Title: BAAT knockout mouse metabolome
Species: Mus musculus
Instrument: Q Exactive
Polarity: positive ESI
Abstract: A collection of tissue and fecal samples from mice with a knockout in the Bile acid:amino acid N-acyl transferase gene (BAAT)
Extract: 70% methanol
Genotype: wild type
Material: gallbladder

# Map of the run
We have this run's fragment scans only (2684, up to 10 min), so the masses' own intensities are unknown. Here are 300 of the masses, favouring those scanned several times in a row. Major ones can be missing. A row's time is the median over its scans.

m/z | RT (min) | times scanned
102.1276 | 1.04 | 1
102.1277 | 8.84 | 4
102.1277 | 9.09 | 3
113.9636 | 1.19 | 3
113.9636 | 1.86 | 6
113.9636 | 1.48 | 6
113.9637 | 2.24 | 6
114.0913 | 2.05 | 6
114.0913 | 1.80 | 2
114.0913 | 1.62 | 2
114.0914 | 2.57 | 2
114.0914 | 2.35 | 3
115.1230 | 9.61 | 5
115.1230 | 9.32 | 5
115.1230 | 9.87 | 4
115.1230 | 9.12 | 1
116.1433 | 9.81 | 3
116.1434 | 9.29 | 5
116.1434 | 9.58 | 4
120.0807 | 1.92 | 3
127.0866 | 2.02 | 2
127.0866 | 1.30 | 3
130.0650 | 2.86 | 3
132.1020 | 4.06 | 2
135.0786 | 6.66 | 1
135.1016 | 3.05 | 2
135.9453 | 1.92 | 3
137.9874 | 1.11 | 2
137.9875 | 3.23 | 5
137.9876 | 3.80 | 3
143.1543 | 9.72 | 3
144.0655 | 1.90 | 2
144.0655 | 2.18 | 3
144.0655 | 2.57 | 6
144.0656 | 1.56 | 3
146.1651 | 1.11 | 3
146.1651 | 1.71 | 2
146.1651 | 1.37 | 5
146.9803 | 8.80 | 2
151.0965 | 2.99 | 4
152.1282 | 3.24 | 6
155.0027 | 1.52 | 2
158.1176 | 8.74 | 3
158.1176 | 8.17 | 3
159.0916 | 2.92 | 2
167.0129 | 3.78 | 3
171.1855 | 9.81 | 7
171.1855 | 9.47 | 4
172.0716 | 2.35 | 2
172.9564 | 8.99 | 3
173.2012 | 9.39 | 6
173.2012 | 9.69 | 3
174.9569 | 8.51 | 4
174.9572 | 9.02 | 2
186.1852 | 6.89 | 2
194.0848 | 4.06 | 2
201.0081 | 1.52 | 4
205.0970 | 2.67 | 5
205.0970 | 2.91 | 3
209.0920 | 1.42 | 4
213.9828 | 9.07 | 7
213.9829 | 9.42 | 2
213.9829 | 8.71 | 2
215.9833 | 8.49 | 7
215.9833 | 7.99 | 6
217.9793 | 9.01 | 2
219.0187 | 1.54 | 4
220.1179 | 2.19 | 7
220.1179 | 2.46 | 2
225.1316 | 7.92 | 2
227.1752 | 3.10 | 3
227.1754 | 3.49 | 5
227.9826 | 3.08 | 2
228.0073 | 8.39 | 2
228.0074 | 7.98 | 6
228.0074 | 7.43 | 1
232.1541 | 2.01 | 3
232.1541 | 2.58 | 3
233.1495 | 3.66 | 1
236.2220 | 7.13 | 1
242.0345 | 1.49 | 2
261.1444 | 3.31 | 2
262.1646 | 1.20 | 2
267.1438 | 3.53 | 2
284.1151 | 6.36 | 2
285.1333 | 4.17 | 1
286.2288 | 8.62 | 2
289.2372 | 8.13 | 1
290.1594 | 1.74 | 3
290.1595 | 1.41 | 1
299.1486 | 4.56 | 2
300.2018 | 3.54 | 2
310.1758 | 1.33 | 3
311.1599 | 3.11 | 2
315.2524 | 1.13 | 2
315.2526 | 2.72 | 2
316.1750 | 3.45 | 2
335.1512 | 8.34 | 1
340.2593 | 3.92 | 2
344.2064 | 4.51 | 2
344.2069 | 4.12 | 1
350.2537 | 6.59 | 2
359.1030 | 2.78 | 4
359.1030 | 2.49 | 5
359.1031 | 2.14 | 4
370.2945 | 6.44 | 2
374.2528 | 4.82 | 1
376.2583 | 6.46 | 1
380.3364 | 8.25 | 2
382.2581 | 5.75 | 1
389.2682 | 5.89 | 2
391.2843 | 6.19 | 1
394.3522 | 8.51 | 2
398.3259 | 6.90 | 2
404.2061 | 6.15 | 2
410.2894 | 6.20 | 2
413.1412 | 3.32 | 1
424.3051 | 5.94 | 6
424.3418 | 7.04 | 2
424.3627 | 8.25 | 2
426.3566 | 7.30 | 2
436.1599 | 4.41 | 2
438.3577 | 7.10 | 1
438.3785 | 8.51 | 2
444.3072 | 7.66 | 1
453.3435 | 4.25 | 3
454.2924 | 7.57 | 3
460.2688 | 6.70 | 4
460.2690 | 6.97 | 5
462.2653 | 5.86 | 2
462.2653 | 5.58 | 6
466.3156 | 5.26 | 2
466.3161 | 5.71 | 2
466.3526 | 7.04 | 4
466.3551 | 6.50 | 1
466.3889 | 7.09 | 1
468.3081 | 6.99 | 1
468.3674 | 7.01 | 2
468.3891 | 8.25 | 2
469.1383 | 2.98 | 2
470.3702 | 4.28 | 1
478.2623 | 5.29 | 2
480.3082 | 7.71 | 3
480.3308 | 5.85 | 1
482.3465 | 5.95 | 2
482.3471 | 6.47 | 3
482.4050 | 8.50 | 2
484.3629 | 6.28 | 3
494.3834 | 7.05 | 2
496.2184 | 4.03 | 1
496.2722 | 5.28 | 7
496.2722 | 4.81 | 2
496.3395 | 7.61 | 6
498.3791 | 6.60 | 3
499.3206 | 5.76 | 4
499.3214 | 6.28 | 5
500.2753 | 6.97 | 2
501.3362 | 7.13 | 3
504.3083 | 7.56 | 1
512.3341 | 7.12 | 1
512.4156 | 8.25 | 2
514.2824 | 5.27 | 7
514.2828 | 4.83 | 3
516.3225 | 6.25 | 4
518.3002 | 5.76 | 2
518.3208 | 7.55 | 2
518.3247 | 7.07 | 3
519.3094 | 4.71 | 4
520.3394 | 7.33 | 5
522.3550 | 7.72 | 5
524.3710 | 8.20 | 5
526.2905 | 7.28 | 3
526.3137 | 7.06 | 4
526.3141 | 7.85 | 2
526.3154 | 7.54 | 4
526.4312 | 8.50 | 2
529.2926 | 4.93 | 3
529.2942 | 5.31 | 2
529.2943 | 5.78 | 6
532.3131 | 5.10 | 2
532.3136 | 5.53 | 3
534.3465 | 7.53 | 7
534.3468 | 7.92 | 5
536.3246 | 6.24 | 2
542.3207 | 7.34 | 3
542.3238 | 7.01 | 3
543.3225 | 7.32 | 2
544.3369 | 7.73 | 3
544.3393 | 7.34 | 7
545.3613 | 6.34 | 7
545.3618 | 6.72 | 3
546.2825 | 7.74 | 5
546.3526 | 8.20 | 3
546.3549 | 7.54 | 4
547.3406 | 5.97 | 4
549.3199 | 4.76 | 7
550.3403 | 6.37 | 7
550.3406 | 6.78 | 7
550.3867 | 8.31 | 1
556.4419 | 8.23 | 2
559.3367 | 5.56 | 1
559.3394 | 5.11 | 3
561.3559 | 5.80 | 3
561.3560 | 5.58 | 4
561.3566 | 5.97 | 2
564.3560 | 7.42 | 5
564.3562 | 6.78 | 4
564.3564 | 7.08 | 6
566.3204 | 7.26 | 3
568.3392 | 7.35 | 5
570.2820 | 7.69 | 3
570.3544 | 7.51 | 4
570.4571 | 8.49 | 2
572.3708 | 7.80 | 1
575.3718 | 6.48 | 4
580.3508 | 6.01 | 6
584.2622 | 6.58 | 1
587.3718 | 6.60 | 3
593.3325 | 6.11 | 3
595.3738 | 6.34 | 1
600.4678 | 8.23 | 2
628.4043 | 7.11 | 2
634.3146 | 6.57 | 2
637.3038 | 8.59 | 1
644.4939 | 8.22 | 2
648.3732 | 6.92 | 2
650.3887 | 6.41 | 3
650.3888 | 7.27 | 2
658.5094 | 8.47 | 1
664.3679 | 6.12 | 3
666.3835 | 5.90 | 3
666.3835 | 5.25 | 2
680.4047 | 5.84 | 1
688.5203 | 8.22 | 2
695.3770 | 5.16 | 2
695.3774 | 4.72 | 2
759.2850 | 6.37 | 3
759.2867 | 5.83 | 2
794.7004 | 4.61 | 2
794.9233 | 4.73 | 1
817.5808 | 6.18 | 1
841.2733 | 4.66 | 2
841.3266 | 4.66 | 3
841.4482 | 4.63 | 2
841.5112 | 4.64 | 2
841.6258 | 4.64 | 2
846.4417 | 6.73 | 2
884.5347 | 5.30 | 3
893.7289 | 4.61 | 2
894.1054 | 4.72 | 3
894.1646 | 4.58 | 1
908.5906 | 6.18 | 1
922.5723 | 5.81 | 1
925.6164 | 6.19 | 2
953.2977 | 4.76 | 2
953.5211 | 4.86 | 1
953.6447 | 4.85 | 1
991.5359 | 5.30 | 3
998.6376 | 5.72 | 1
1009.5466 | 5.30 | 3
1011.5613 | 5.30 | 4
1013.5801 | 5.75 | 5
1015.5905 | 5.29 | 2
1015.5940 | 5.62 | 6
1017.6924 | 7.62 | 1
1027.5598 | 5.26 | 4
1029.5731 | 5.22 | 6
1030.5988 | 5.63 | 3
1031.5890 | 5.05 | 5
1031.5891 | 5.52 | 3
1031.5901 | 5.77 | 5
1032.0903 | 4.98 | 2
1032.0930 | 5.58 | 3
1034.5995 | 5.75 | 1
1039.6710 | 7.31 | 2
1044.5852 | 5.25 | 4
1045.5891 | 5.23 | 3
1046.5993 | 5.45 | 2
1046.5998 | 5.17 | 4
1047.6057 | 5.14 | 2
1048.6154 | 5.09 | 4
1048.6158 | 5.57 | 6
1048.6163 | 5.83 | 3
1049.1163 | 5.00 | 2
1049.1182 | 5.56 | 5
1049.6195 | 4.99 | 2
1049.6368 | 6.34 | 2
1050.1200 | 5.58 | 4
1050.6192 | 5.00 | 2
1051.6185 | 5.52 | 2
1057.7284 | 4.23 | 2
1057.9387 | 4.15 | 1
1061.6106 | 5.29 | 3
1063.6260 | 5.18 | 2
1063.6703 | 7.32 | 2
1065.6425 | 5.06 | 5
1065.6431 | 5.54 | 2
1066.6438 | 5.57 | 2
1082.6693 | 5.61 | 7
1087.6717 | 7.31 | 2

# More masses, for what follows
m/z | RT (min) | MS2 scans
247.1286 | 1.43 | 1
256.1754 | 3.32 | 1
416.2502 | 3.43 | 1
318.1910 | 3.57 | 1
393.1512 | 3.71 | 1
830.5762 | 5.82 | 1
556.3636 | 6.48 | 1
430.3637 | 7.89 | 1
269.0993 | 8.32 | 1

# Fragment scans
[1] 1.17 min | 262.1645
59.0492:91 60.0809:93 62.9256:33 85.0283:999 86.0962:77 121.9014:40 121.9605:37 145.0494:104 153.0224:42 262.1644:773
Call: CAR 5:0;O, C12H23NO5, [M+H]+; acylcarnitine by its class-specific fragments.
Peaks:
- m/z 59.0492 C3H7O+
- m/z 60.0809 C3H10N+
- m/z 85.0283 C4H5O2+
- m/z 86.0962 C5H12N+
- m/z 145.0494 C6H9O4+
- m/z 262.1644 C12H24NO5+ precursor

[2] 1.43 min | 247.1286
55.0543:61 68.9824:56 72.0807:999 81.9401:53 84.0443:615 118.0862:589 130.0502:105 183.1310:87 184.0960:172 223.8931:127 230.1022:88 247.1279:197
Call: Likely gamma-glutamylvaline, CC(C)C(NC(=O)CCC(N)C(=O)O)C(=O)O (C10H18N2O5, [M+H]+). (p = 0.70).
Chance of each structure for C10H18N2O5 [M+H]+:
- gamma-glutamylvaline, CC(C)C(NC(=O)CCC(N)C(=O)O)C(=O)O, p=70%
- 2-amino-5-[[(1S)-1-carboxybutyl]amino]-5-oxopentanoic acid, CCCC(NC(=O)CCC(N)C(=O)O)C(=O)O, p=4%
- other, p=26%
Peaks:
- m/z 55.0543 C4H7+
- m/z 72.0807 C4H10N+ valine immonium
- m/z 84.0443 C4H6NO+
- m/z 118.0862 C5H12NO2+ from *NC(C(=O)O)C(C)C
- m/z 130.0502 C5H8NO3+ from *C(=O)CCC(N)C(=O)O
- m/z 184.0960 C9H14NO3+ loss of CH5NO2
- m/z 230.1022 C10H16NO5+ loss of NH3
- m/z 247.1279 C10H19N2O5+ precursor

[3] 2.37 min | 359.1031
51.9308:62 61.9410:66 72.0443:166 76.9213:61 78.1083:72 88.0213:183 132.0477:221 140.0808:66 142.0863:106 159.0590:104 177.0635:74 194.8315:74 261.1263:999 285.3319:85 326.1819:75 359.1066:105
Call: Likely Phosphopantetheine, CC(C)(COP(=O)(O)O)C(O)C(=O)NCCC(=O)NCCS (C11H23N2O7PS, [M+H]+). (p = 0.80).
Chance of each structure for C11H23N2O7PS [M+H]+:
- Phosphopantetheine, CC(C)(COP(=O)(O)O)C(O)C(=O)NCCC(=O)NCCS, p=80%
- other, p=20%
Peaks:
- m/z 72.0443 C3H6NO+
- m/z 88.0213 C3H6NS+
- m/z 132.0477 C5H10NOS+ from *CCC(=O)NCCS
- m/z 142.0863 C7H12NO2+
- m/z 159.0590 C6H11N2OS+
- m/z 261.1263 C11H21N2O3S+ from *CC(C)(C)C(O)C(=O)NCCC(=O)NCCS
- m/z 359.1066 C11H24N2O7PS+ precursor

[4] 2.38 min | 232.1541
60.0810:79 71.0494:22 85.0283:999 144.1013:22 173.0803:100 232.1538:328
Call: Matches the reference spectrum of CAR 4:0: C11H22NO4, ion [M]+. The spectrum gives chain length, not branching or attachment site.
Peaks:
- m/z 60.0810 C3H10N+
- m/z 71.0494 C4H7O+
- m/z 85.0283 C4H5O2+
- m/z 144.1013 C7H14NO2+ loss of C4H8O2
- m/z 173.0803 C8H13O4+ loss of C3H9N
- m/z 232.1538 C11H22NO4+ precursor

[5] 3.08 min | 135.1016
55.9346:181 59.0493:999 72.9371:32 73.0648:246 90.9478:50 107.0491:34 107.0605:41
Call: Likely Diglyme, COCCOCCOC (C6H14O3, [M+H]+). (p = 0.73).
Chance of each structure for C6H14O3 [M+H]+:
- Diglyme, COCCOCCOC, p=73%
- other, p=27%
Peaks:
- m/z 59.0493 C3H7O+ loss of C3H8O2
- m/z 73.0648 C4H9O+ loss of C2H6O2

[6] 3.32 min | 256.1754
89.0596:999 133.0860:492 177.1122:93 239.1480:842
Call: Best structure, with high confidence: pentaethylene glycol, OCCOCCOCCOCCOCCO (C10H22O6, [M+NH4]+). (p = 0.91).
Chance of each structure for C10H22O6 [M+NH4]+:
- pentaethylene glycol, OCCOCCOCCOCCOCCO, p=91%
- other, p=9%
Peaks:
- m/z 89.0596 C4H9O2+ from *CCOCCO
- m/z 133.0860 C6H13O3+ from *CCOCCOCCO
- m/z 177.1122 C8H17O4+ from *CCOCCOCCOCCO
- m/z 239.1480 C10H23O6+ loss of NH3

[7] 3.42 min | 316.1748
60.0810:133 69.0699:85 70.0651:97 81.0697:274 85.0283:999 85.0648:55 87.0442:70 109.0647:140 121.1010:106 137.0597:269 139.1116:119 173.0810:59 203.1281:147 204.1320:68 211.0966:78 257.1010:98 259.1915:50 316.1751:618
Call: Level 3: CAR 8:2;O2 | C15H25NO6 | [M+H]+.
Peaks:
- m/z 60.0810 C3H10N+
- m/z 69.0699 C5H9+
- m/z 70.0651 C4H8N+
- m/z 81.0697 C6H9+
- m/z 85.0283 C4H5O2+
- m/z 85.0648 C5H9O+
- m/z 87.0442 C4H7O2+
- m/z 109.0647 C7H9O+
- m/z 121.1010 C9H13+
- m/z 137.0597 C8H9O2+
- m/z 139.1116 C9H15O+
- m/z 173.0810 C8H13O4+
- m/z 203.1281 C10H19O4+
- m/z 211.0966 C11H15O4+
- m/z 257.1010 C12H17O6+ loss of C3H9N
- m/z 316.1751 C15H26NO6+ precursor

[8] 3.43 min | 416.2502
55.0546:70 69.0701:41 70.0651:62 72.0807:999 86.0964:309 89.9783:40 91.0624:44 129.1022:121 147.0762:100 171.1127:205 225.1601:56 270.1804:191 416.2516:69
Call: Tentatively CCC(C)C(N)C(=O)NCC(=O)NC(C(=O)NC(C)C(=O)NCC(=O)O)C(C)C or a related isomer (C18H33N5O6, [M+H]+). (p = 0.53). Class: Polypeptides.
Peaks:
- m/z 55.0546 C4H7+
- m/z 69.0701 C5H9+
- m/z 70.0651 C4H8N+
- m/z 72.0807 C4H10N+
- m/z 86.0964 C5H12N+
- m/z 129.1022 C6H13N2O+
- m/z 147.0762 C5H11N2O3+
- m/z 171.1127 C8H15N2O2+
- m/z 225.1601 C12H21N2O2+
- m/z 270.1804 C13H24N3O3+
- m/z 416.2516 C18H34N5O6+ precursor

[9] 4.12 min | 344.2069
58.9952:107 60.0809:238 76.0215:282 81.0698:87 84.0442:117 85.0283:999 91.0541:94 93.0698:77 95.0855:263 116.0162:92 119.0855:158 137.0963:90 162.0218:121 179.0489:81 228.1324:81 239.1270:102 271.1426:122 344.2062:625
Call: [M+H]+ of CAR 10:2;O2, C17H29NO6 (rule-based lipid annotation). Only the carbons, unsaturation and extra oxygens of the chain are known.
Peaks:
- m/z 60.0809 C3H10N+
- m/z 81.0698 C6H9+
- m/z 84.0442 C4H6NO+
- m/z 85.0283 C4H5O2+
- m/z 91.0541 C7H7+
- m/z 93.0698 C7H9+
- m/z 95.0855 C7H11+
- m/z 119.0855 C9H11+
- m/z 137.0963 C9H13O+
- m/z 179.0489 C13H7O+
- m/z 239.1270 C13H19O4+
- m/z 344.2062 C17H30NO6+ precursor

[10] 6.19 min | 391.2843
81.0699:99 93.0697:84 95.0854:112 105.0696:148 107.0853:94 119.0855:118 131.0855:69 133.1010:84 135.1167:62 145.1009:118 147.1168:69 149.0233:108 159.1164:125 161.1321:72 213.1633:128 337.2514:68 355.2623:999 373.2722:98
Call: Putatively cholic acid (C24H40O5, [M+H-H2O]+): C(C)(CCC(=O)O)C1CCC2C3C(O)CC4CC(O)CCC4(C)C3CC(O)C12C.
Peaks:
- m/z 81.0699 C6H9+
- m/z 93.0697 C7H9+
- m/z 95.0854 C7H11+
- m/z 105.0696 C8H9+
- m/z 107.0853 C8H11+
- m/z 119.0855 C9H11+
- m/z 131.0855 C10H11+
- m/z 133.1010 C10H13+
- m/z 135.1167 C10H15+
- m/z 145.1009 C11H13+
- m/z 147.1168 C11H15+
- m/z 159.1164 C12H15+
- m/z 161.1321 C12H17+
- m/z 213.1633 C16H21+
- m/z 337.2514 C24H33O+ loss of 3 H2O
- m/z 355.2623 C24H35O2+ loss of 2 H2O
- m/z 373.2722 C24H37O3+ loss of H2O

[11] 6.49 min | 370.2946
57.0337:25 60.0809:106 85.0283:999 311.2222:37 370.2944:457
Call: Lipid: CAR 14:1 (C21H39NO4, [M+H]+). The chain is known only by its carbons and double bonds.
Peaks:
- m/z 60.0809 C3H10N+
- m/z 85.0283 C4H5O2+
- m/z 370.2944 C21H40NO4+ precursor

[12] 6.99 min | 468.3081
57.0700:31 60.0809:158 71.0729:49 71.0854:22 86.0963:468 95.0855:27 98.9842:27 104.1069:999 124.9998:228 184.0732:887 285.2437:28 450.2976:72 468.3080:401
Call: Lipid: LPC 14:0 (C22H46NO7P, [M+H]+).
Peaks:
- m/z 60.0809 C3H10N+
- m/z 86.0963 C5H12N+
- m/z 104.1069 C5H14NO+
- m/z 124.9998 C2H6O4P+
- m/z 184.0732 C5H15NO4P+
- m/z 450.2976 C22H45NO6P+ loss of H2O
- m/z 468.3080 C22H47NO7P+ precursor

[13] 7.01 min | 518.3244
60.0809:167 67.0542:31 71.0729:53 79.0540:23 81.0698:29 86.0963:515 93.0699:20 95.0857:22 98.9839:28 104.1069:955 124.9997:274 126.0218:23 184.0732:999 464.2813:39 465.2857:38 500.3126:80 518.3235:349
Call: LPC 18:3, C26H48NO7P, [M+H]+; lysophosphatidylcholine by its class-specific fragments. Double-bond position and branching are not determined.
Peaks:
- m/z 60.0809 C3H10N+
- m/z 86.0963 C5H12N+
- m/z 104.1069 C5H14NO+
- m/z 124.9997 C2H6O4P+
- m/z 184.0732 C5H15NO4P+
- m/z 500.3126 C26H47NO6P+ loss of H2O
- m/z 518.3235 C26H49NO7P+ precursor

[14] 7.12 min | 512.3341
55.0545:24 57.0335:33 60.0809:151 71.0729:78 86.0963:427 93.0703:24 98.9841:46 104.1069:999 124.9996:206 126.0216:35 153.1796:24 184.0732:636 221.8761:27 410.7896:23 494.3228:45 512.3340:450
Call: A weak lead: LPC 16:0;O, C24H50NO8P, [M+H]+. (p = 0.97).
Peaks:
- m/z 60.0809 C3H10N+
- m/z 86.0963 C5H12N+
- m/z 98.9841 H4O4P+
- m/z 104.1069 C5H14NO+
- m/z 124.9996 C2H6O4P+
- m/z 184.0732 C5H15NO4P+
- m/z 494.3228 C24H49NO7P+ loss of H2O
- m/z 512.3340 C24H51NO8P+ precursor

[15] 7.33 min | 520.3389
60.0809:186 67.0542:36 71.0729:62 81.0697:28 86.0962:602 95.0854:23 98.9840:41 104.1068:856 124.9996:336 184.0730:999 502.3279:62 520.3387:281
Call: lysophosphatidylcholine; LPC 18:2; C26H50NO7P; [M+H]+. The chain is known only by its carbons and double bonds.
Peaks:
- m/z 60.0809 C3H10N+
- m/z 86.0962 C5H12N+
- m/z 98.9840 H4O4P+
- m/z 104.1068 C5H14NO+
- m/z 124.9996 C2H6O4P+
- m/z 184.0730 C5H15NO4P+
- m/z 502.3279 C26H49NO6P+ loss of H2O
- m/z 520.3387 C26H51NO7P+ precursor

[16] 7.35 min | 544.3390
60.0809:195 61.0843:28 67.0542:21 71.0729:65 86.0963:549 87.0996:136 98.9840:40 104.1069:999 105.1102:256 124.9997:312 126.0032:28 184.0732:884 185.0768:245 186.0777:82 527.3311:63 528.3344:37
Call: Fragments are those of a lysophosphatidylcholine. Mass fits LPC 20:4, C28H50NO7P, as [M+H]+.
Peaks:
- m/z 60.0809 C3H10N+
- m/z 86.0963 C5H12N+
- m/z 98.9840 H4O4P+
- m/z 104.1069 C5H14NO+
- m/z 124.9997 C2H6O4P+
- m/z 184.0732 C5H15NO4P+

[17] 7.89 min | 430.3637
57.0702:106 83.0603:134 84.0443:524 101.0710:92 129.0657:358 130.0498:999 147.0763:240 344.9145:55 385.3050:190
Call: [M+NH4]+ of C23H44N2O4: N-Stearoyl glutamine, CCCCCCCCCCCCCCCCCC(=O)NC(CCC(N)=O)C(=O)O, or an isomer much like it. (p = 0.94). Class: Carboxylic acids and derivatives.
Chance of each structure for C23H44N2O4 [M+NH4]+:
- N-Stearoyl glutamine, CCCCCCCCCCCCCCCCCC(=O)NC(CCC(N)=O)C(=O)O, p=28%
- 5-(ethylamino)-2-(hexadecanoylamino)-5-oxopentanoic acid, CCCCCCCCCCCCCCCC(=O)NC(CCC(=O)NCC)C(=O)O, p=6%
- other, p=66%
Peaks:
- m/z 57.0702 C4H9+
- m/z 83.0603 C4H7N2+
- m/z 84.0443 C4H6NO+
- m/z 101.0710 C4H9N2O+
- m/z 129.0657 C5H9N2O2+
- m/z 130.0498 C5H8NO3+
- m/z 147.0763 C5H11N2O3+
- m/z 385.3050 C21H41N2O4+ loss of C2H7N

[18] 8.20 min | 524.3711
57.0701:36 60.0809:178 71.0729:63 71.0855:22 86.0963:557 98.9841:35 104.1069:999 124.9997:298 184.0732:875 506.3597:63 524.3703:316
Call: Fragments are those of a lysophosphatidylcholine. Mass fits LPC 18:0, C26H54NO7P, as [M+H]+.
Peaks:
- m/z 60.0809 C3H10N+
- m/z 86.0963 C5H12N+
- m/z 104.1069 C5H14NO+
- m/z 124.9997 C2H6O4P+
- m/z 184.0732 C5H15NO4P+
- m/z 506.3597 C26H53NO6P+ loss of H2O
- m/z 524.3703 C26H55NO7P+ precursor

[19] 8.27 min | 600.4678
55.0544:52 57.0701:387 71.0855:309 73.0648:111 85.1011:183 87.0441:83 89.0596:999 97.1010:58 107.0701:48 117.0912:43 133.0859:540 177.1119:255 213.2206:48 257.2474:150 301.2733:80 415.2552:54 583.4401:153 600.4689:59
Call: [M+NH4]+ of Polidocanol (C30H62O10); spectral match. CCCCCCCCCCCCOCCOCCOCCOCCOCCOCCOCCOCCOCCO Branching and double-bond position are not determined by this spectrum.
Peaks:
- m/z 55.0544 C4H7+
- m/z 57.0701 C4H9+
- m/z 71.0855 C5H11+
- m/z 73.0648 C4H9O+
- m/z 85.1011 C6H13+
- m/z 87.0441 C4H7O2+
- m/z 89.0596 C4H9O2+
- m/z 97.1010 C7H13+
- m/z 107.0701 C4H11O3+
- m/z 117.0912 C6H13O2+
- m/z 133.0859 C6H13O3+
- m/z 177.1119 C8H17O4+
- m/z 213.2206 C14H29O+
- m/z 257.2474 C16H33O2+
- m/z 301.2733 C18H37O3+
- m/z 415.2552 C18H39O10+
- m/z 583.4401 C30H63O10+ loss of NH3
- m/z 600.4689 C30H66NO10+ precursor

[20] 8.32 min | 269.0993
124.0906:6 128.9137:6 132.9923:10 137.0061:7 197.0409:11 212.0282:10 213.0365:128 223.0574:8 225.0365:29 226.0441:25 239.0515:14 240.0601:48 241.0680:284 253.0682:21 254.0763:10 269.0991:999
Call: Neutral formula C17H16OS ([M+H]+); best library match 2,4-Diethyl-thioxanthen-9-one, SMILES CCc1cc(CC)c2sc3ccccc3c(=O)c2c1.
Peaks:
- m/z 137.0061 C7H5OS+
- m/z 197.0409 C13H9S+ loss of C4H8O
- m/z 213.0365 C13H9OS+ loss of C4H8
- m/z 223.0574 C15H11S+ loss of C2H6O
- m/z 225.0365 C14H9OS+ loss of C3H8
- m/z 239.0515 C15H11OS+ loss of C2H6
- m/z 240.0601 C15H12OS+•
- m/z 241.0680 C15H13OS+ loss of C2H4
- m/z 253.0682 C16H13OS+ loss of CH4
- m/z 269.0991 C17H17OS+ precursor

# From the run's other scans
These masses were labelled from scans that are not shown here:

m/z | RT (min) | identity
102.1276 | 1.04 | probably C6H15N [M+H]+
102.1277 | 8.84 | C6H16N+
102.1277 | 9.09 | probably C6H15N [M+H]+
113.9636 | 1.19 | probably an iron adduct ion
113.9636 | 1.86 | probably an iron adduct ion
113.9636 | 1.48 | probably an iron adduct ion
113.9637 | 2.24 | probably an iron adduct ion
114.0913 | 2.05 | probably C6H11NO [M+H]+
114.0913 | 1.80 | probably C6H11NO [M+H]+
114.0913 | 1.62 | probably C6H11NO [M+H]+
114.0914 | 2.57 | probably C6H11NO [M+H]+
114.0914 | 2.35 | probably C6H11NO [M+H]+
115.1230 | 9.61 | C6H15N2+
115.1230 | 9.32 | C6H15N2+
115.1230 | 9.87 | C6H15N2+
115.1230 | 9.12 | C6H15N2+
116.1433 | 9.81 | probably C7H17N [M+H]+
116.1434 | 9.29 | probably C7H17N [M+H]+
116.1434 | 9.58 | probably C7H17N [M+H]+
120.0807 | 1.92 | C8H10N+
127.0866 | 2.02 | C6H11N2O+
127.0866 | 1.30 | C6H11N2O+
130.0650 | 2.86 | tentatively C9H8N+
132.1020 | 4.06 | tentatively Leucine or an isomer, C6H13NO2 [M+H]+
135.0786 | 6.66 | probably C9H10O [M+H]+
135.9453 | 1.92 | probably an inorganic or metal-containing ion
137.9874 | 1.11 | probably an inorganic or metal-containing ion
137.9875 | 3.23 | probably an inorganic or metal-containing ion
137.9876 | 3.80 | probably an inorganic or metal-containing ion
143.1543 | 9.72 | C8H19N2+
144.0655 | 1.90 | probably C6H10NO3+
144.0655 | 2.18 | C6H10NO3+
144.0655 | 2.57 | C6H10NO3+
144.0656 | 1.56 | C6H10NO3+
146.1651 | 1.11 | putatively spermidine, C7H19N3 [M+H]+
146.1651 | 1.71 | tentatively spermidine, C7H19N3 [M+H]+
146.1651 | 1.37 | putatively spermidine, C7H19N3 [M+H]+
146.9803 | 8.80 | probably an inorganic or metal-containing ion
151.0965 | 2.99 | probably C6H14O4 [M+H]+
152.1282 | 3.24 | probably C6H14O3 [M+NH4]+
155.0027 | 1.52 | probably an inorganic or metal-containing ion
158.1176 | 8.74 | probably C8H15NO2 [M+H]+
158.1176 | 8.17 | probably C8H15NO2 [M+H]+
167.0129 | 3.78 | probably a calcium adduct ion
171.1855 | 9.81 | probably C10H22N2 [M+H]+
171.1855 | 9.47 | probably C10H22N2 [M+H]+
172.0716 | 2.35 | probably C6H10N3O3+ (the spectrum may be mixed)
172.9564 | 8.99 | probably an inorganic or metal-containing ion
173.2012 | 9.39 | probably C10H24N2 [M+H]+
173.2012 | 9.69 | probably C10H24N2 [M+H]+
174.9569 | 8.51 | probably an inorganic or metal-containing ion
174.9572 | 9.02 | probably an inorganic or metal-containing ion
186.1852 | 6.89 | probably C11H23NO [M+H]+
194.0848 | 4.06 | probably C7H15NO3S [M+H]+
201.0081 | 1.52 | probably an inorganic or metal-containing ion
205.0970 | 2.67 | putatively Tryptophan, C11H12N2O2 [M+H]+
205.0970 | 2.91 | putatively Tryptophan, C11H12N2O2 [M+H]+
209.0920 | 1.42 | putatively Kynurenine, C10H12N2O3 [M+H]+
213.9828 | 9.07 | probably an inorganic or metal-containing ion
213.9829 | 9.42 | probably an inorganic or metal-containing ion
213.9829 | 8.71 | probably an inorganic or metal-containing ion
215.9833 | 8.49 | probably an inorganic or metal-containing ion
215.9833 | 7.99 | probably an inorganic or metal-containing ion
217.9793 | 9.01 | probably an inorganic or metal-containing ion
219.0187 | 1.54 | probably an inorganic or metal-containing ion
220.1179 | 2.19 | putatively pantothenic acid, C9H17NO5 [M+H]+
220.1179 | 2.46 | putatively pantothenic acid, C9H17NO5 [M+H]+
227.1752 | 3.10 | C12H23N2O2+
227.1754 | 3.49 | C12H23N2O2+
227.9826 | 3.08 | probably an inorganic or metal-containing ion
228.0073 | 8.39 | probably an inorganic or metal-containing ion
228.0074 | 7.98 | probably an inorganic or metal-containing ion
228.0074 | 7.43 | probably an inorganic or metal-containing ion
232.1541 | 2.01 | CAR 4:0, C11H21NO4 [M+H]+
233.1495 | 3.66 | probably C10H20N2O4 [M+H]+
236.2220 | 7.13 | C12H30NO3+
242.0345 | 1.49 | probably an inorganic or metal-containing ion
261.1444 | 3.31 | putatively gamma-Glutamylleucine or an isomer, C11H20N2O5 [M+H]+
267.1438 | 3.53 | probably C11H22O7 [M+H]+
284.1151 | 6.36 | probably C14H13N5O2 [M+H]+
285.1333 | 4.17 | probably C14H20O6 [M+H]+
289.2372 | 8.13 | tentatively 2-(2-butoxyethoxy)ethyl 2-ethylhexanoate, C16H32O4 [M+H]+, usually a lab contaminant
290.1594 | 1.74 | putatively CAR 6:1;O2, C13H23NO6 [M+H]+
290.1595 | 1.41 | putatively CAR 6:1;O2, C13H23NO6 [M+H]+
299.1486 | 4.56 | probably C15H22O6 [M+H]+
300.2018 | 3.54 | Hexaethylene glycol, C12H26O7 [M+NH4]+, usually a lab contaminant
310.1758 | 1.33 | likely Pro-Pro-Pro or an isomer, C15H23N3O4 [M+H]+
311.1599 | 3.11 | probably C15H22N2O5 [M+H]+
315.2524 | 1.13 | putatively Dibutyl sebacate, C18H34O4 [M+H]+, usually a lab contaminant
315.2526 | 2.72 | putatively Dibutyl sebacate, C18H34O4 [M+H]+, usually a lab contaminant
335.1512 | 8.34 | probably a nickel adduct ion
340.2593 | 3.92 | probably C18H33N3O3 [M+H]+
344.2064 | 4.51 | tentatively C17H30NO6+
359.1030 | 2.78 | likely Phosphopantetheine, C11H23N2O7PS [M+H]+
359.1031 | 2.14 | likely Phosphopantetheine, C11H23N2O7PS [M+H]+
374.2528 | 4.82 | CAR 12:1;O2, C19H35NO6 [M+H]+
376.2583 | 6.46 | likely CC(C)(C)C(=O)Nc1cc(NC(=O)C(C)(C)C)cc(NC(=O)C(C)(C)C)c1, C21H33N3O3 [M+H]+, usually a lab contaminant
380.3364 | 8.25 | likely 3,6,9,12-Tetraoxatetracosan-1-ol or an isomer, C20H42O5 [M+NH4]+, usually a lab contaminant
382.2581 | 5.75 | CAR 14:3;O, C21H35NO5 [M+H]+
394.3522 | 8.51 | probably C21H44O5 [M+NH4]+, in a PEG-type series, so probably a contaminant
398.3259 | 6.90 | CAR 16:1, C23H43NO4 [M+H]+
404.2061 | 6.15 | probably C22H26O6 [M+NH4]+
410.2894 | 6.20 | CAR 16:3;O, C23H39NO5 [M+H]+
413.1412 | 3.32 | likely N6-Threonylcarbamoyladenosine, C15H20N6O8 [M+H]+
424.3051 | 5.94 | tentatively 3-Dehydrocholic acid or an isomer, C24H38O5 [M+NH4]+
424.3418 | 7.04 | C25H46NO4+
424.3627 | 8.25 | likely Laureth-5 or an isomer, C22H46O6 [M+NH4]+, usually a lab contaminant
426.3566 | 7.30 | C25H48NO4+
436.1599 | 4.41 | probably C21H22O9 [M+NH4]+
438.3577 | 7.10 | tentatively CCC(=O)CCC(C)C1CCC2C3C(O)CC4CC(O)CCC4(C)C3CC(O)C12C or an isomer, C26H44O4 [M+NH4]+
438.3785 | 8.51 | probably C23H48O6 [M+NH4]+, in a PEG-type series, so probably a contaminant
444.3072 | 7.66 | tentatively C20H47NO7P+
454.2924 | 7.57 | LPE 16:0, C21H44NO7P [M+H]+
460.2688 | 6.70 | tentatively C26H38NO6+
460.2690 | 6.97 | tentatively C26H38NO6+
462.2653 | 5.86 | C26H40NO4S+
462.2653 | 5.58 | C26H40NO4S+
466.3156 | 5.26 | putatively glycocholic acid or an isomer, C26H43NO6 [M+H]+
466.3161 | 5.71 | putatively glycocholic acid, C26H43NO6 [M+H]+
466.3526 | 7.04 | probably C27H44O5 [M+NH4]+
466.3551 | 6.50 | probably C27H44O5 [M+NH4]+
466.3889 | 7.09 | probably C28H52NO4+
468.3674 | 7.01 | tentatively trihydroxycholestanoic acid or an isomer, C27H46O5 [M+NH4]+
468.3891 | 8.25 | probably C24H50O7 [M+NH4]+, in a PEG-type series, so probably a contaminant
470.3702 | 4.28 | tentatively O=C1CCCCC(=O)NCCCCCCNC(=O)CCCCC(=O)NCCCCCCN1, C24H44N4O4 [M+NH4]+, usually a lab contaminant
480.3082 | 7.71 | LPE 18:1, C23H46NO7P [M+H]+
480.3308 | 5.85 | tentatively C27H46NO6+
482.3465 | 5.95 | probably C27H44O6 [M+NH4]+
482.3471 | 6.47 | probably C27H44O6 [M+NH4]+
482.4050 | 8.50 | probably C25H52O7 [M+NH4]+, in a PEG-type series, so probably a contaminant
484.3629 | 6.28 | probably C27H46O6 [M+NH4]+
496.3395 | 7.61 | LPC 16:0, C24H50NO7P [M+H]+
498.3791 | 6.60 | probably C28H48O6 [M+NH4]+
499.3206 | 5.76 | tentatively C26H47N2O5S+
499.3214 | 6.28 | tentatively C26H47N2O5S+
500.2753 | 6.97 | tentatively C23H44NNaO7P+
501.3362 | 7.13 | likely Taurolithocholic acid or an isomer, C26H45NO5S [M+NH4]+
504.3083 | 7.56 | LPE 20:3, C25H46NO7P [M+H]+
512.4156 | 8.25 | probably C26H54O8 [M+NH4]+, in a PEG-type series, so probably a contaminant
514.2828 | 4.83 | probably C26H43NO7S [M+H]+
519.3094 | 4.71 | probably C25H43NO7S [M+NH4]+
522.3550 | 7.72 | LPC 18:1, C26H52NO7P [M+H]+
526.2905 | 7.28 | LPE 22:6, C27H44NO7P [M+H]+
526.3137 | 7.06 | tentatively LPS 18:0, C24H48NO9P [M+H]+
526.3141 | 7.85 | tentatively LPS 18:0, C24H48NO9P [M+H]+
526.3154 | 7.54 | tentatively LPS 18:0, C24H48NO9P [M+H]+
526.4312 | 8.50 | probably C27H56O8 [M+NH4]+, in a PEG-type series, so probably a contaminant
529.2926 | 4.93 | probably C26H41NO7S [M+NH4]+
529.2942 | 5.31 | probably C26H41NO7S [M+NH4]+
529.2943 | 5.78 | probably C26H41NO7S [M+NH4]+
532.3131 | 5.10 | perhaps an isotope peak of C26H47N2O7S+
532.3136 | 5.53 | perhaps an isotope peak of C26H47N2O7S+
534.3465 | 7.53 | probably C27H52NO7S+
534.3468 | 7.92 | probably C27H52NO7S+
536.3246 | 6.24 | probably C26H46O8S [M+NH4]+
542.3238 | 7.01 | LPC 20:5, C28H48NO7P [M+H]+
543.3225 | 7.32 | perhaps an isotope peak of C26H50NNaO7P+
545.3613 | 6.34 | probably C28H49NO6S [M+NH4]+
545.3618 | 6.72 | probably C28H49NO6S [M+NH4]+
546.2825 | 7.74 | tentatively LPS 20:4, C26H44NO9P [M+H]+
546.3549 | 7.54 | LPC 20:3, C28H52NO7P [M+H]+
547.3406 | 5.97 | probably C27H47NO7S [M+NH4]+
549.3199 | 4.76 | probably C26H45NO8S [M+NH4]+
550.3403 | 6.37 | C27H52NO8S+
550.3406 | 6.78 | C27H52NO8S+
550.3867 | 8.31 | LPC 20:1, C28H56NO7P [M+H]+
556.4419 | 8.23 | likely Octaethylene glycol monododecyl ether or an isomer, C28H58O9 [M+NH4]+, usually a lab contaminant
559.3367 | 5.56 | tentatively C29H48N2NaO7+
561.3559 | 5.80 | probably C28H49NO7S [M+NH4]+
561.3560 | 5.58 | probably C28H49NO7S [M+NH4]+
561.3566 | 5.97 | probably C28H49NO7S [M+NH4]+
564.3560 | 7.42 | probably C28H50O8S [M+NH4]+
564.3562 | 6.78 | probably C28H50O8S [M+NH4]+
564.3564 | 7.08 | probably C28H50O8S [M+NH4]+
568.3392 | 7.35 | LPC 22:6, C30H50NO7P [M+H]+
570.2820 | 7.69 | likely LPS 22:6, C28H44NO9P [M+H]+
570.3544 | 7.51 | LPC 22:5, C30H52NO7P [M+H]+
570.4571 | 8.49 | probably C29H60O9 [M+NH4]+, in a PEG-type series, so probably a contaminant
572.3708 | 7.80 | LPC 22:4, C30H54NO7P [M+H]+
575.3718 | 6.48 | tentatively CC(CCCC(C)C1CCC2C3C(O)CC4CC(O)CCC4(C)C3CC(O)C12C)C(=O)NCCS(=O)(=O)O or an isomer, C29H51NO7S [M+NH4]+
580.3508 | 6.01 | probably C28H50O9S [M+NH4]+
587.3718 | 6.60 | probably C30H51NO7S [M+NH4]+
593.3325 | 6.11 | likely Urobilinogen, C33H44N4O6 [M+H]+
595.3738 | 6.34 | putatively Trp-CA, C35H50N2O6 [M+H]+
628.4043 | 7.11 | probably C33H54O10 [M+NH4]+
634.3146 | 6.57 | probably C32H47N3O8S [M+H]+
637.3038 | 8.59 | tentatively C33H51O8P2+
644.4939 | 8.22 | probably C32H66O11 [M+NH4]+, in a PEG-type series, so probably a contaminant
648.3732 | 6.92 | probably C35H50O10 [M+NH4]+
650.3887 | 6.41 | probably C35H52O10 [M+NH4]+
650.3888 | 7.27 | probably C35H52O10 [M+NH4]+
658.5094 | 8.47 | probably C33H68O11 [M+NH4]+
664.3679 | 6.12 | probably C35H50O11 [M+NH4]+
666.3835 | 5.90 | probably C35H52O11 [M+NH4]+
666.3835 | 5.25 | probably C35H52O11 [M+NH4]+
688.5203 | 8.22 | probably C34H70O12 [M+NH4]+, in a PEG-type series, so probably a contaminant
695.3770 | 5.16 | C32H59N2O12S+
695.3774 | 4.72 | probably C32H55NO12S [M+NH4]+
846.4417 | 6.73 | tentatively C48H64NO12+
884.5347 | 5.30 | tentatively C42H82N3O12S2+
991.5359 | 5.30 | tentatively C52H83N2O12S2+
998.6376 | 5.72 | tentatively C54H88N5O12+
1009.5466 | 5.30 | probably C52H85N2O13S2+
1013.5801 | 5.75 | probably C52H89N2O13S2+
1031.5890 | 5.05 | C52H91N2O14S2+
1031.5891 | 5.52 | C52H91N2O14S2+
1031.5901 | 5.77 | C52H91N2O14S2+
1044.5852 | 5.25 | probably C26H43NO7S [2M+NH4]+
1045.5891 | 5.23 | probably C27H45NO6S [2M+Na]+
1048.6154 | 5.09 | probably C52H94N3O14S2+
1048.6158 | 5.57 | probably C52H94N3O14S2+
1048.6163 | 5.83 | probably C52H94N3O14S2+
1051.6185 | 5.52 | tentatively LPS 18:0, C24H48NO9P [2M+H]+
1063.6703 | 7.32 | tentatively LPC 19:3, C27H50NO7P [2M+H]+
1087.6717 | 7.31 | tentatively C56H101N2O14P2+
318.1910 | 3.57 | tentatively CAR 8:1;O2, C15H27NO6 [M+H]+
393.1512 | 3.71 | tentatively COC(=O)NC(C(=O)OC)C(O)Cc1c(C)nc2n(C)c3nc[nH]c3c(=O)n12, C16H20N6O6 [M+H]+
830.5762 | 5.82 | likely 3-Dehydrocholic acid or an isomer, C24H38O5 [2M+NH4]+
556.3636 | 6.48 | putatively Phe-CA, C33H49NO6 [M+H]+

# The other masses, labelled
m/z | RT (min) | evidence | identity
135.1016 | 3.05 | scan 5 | likely Diglyme, C6H14O3 [M+H]+, usually a lab contaminant
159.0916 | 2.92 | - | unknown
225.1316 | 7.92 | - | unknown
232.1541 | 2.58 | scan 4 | putatively CAR 4:0, C11H22NO4 [M]+
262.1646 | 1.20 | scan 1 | CAR 5:0;O, C12H23NO5 [M+H]+
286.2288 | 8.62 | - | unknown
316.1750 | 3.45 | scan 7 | CAR 8:2;O2, C15H25NO6 [M+H]+
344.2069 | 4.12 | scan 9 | CAR 10:2;O2, C17H29NO6 [M+H]+
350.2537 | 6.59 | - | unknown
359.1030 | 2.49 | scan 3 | likely Phosphopantetheine, C11H23N2O7PS [M+H]+
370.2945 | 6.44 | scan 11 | CAR 14:1, C21H39NO4 [M+H]+
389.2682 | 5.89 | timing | probably [M+H-H2O]+ of the molecule that gives 830.5762 (likely 3-Dehydrocholic acid or an isomer)
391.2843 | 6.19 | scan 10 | putatively cholic acid, C24H40O5 [M+H-H2O]+
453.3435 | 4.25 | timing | probably [M+H]+ of the molecule that gives 470.3702 (tentatively O=C1CCCCC(=O)NCCCCCCNC(=O)CCCCC(=O)NCCCCCCN1), usually a lab contaminant
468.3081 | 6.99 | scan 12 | LPC 14:0, C22H46NO7P [M+H]+
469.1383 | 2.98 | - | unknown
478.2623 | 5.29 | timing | probably [M+H-2H2O]+ of the molecule that gives 1044.5852 (C26H43NO7S)
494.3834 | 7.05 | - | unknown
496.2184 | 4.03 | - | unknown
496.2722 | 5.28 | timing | probably [M+H-H2O]+ of the molecule that gives 1044.5852 (C26H43NO7S)
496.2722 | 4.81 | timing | probably [M+H-H2O]+ of the molecule that gives 514.2828 (C26H43NO7S)
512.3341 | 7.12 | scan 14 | tentatively LPC 16:0;O, C24H50NO8P [M+H]+
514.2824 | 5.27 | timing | probably [M+H]+ of the molecule that gives 1044.5852 (C26H43NO7S)
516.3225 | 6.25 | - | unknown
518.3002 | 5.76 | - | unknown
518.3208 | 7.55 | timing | probably [M+Na]+ of the molecule that gives 496.3395 (LPC 16:0)
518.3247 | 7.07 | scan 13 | LPC 18:3, C26H48NO7P [M+H]+
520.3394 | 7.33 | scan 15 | LPC 18:2, C26H50NO7P [M+H]+
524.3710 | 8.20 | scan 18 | LPC 18:0, C26H54NO7P [M+H]+
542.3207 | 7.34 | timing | probably [M+Na]+ of the molecule that gives 520.3394 (LPC 18:2)
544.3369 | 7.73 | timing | probably [M+Na]+ of the molecule that gives 522.3550 (LPC 18:1)
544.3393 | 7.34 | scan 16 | LPC 20:4, C28H50NO7P [M+H]+
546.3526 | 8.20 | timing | probably [M+Na]+ of the molecule that gives 524.3710 (LPC 18:0)
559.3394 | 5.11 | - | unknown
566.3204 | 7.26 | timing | probably [M+Na]+ of the molecule that gives 544.3393 (LPC 20:4)
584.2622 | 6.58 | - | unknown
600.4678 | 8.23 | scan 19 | putatively Polidocanol or an isomer, C30H62O10 [M+NH4]+, usually a lab contaminant
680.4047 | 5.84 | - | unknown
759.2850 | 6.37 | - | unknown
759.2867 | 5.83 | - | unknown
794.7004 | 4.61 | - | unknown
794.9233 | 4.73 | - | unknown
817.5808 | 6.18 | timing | probably [2M+H]+ of the molecule that gives 391.2843 (putatively cholic acid)
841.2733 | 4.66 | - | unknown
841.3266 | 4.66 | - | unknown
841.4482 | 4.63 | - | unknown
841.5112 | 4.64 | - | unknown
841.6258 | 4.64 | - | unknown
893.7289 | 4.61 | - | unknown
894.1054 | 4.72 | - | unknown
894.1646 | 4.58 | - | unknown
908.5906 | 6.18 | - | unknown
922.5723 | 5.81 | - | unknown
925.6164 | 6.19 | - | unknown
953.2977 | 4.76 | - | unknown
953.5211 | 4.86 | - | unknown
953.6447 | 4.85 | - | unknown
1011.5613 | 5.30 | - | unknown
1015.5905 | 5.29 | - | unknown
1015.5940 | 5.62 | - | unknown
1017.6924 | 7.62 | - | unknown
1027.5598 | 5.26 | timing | probably [2M+H]+ of the molecule that gives 1044.5852 (C26H43NO7S)
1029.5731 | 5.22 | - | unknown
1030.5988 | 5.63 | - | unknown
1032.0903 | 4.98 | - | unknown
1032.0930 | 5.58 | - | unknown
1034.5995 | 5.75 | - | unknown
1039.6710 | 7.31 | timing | probably [2M+H]+ of the molecule that gives 520.3394 (LPC 18:2)
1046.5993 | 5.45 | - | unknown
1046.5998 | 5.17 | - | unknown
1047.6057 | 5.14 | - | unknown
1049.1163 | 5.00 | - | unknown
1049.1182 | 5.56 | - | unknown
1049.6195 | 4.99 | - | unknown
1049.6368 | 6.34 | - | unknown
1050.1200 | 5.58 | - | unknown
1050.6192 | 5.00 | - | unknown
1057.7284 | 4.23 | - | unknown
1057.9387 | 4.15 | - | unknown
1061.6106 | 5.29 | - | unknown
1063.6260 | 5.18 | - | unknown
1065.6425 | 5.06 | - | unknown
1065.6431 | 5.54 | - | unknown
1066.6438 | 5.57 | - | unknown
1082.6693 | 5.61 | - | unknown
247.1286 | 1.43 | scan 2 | likely gamma-glutamylvaline, C10H18N2O5 [M+H]+
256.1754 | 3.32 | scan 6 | pentaethylene glycol, C10H22O6 [M+NH4]+, usually a lab contaminant
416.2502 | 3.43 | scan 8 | tentatively CCC(C)C(N)C(=O)NCC(=O)NC(C(=O)NC(C)C(=O)NCC(=O)O)C(C)C or an isomer, C18H33N5O6 [M+H]+
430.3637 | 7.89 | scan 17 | N-Stearoyl glutamine or an isomer, C23H44N2O4 [M+NH4]+
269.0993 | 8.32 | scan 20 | putatively 2,4-Diethyl-thioxanthen-9-one, C17H16OS [M+H]+, usually a lab contaminant

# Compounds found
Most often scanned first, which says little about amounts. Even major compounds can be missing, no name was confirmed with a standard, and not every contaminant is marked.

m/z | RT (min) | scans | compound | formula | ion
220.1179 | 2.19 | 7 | putatively pantothenic acid | C9H17NO5 | [M+H]+
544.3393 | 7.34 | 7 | LPC 20:4 | C28H50NO7P | [M+H]+
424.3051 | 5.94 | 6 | tentatively 3-Dehydrocholic acid or an isomer | C24H38O5 | [M+NH4]+
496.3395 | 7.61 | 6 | LPC 16:0 | C24H50NO7P | [M+H]+
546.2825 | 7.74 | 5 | tentatively LPS 20:4 | C26H44NO9P | [M+H]+
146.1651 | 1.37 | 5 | putatively spermidine | C7H19N3 | [M+H]+
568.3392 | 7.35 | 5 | LPC 22:6 | C30H50NO7P | [M+H]+
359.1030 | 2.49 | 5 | likely Phosphopantetheine | C11H23N2O7PS | [M+H]+
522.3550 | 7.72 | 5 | LPC 18:1 | C26H52NO7P | [M+H]+
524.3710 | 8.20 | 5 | LPC 18:0 | C26H54NO7P | [M+H]+
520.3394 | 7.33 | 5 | LPC 18:2 | C26H50NO7P | [M+H]+
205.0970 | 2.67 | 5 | putatively Tryptophan | C11H12N2O2 | [M+H]+
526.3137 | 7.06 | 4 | tentatively LPS 18:0 | C24H48NO9P | [M+H]+
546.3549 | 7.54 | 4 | LPC 20:3 | C28H52NO7P | [M+H]+
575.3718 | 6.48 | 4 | tentatively CC(CCCC(C)C1CCC2C3C(O)CC4CC(O)CCC4(C)C3CC(O)C12C)C(=O)NCCS(=O)(=O)O or an isomer | C29H51NO7S | [M+NH4]+
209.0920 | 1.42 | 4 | putatively Kynurenine | C10H12N2O3 | [M+H]+
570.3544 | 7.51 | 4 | LPC 22:5 | C30H52NO7P | [M+H]+
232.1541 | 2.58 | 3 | putatively CAR 4:0 | C11H22NO4 | [M]+
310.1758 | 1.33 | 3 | likely Pro-Pro-Pro or an isomer | C15H23N3O4 | [M+H]+
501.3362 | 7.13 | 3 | likely Taurolithocholic acid or an isomer | C26H45NO5S | [M+NH4]+
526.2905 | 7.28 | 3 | LPE 22:6 | C27H44NO7P | [M+H]+
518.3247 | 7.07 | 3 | LPC 18:3 | C26H48NO7P | [M+H]+
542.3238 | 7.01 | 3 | LPC 20:5 | C28H48NO7P | [M+H]+
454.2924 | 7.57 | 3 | LPE 16:0 | C21H44NO7P | [M+H]+
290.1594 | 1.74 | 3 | putatively CAR 6:1;O2 | C13H23NO6 | [M+H]+
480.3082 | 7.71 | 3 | LPE 18:1 | C23H46NO7P | [M+H]+
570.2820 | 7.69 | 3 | likely LPS 22:6 | C28H44NO9P | [M+H]+
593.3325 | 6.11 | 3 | likely Urobilinogen | C33H44N4O6 | [M+H]+
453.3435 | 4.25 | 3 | tentatively O=C1CCCCC(=O)NCCCCCCNC(=O)CCCCC(=O)NCCCCCCN1, usually a lab contaminant | C24H44N4O4 | probably [M+H]+
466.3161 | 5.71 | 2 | putatively glycocholic acid | C26H43NO6 | [M+H]+
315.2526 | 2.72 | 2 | putatively Dibutyl sebacate, usually a lab contaminant | C18H34O4 | [M+H]+
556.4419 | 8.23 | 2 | likely Octaethylene glycol monododecyl ether or an isomer, usually a lab contaminant | C28H58O9 | [M+NH4]+
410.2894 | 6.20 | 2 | CAR 16:3;O | C23H39NO5 | [M+H]+
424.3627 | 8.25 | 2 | likely Laureth-5 or an isomer, usually a lab contaminant | C22H46O6 | [M+NH4]+
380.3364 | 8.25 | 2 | likely 3,6,9,12-Tetraoxatetracosan-1-ol or an isomer, usually a lab contaminant | C20H42O5 | [M+NH4]+
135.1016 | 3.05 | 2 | likely Diglyme, usually a lab contaminant | C6H14O3 | [M+H]+
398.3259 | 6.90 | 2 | CAR 16:1 | C23H43NO4 | [M+H]+
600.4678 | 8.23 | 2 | putatively Polidocanol or an isomer, usually a lab contaminant | C30H62O10 | [M+NH4]+
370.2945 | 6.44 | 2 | CAR 14:1 | C21H39NO4 | [M+H]+
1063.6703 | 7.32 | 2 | tentatively LPC 19:3 | C27H50NO7P | [2M+H]+
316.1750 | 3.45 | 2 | CAR 8:2;O2 | C15H25NO6 | [M+H]+
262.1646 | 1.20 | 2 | CAR 5:0;O | C12H23NO5 | [M+H]+
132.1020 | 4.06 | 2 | tentatively Leucine or an isomer | C6H13NO2 | [M+H]+
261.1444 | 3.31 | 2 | putatively gamma-Glutamylleucine or an isomer | C11H20N2O5 | [M+H]+
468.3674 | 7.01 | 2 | tentatively trihydroxycholestanoic acid or an isomer | C27H46O5 | [M+NH4]+
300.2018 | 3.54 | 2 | Hexaethylene glycol, usually a lab contaminant | C12H26O7 | [M+NH4]+
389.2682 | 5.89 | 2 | likely 3-Dehydrocholic acid or an isomer | C24H38O5 | probably [M+H-H2O]+
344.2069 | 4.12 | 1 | CAR 10:2;O2 | C17H29NO6 | [M+H]+
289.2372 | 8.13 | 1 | tentatively 2-(2-butoxyethoxy)ethyl 2-ethylhexanoate, usually a lab contaminant | C16H32O4 | [M+H]+
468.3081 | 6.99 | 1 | LPC 14:0 | C22H46NO7P | [M+H]+
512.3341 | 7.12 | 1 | tentatively LPC 16:0;O | C24H50NO8P | [M+H]+
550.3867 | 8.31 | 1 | LPC 20:1 | C28H56NO7P | [M+H]+
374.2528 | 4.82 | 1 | CAR 12:1;O2 | C19H35NO6 | [M+H]+
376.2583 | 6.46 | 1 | likely CC(C)(C)C(=O)Nc1cc(NC(=O)C(C)(C)C)cc(NC(=O)C(C)(C)C)c1, usually a lab contaminant | C21H33N3O3 | [M+H]+
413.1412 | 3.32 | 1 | likely N6-Threonylcarbamoyladenosine | C15H20N6O8 | [M+H]+
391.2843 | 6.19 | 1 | putatively cholic acid | C24H40O5 | [M+H-H2O]+
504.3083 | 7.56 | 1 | LPE 20:3 | C25H46NO7P | [M+H]+
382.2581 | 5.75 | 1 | CAR 14:3;O | C21H35NO5 | [M+H]+
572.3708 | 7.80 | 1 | LPC 22:4 | C30H54NO7P | [M+H]+
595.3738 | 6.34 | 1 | putatively Trp-CA | C35H50N2O6 | [M+H]+
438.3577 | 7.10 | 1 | tentatively CCC(=O)CCC(C)C1CCC2C3C(O)CC4CC(O)CCC4(C)C3CC(O)C12C or an isomer | C26H44O4 | [M+NH4]+
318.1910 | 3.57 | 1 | tentatively CAR 8:1;O2 | C15H27NO6 | [M+H]+
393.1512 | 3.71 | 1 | tentatively COC(=O)NC(C(=O)OC)C(O)Cc1c(C)nc2n(C)c3nc[nH]c3c(=O)n12 | C16H20N6O6 | [M+H]+
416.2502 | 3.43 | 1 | tentatively CCC(C)C(N)C(=O)NCC(=O)NC(C(=O)NC(C)C(=O)NCC(=O)O)C(C)C or an isomer | C18H33N5O6 | [M+H]+
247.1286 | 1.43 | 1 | likely gamma-glutamylvaline | C10H18N2O5 | [M+H]+
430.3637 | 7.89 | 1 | N-Stearoyl glutamine or an isomer | C23H44N2O4 | [M+NH4]+
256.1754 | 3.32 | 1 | pentaethylene glycol, usually a lab contaminant | C10H22O6 | [M+NH4]+
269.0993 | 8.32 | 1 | putatively 2,4-Diethyl-thioxanthen-9-one, usually a lab contaminant | C17H16OS | [M+H]+
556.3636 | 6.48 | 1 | putatively Phe-CA | C33H49NO6 | [M+H]+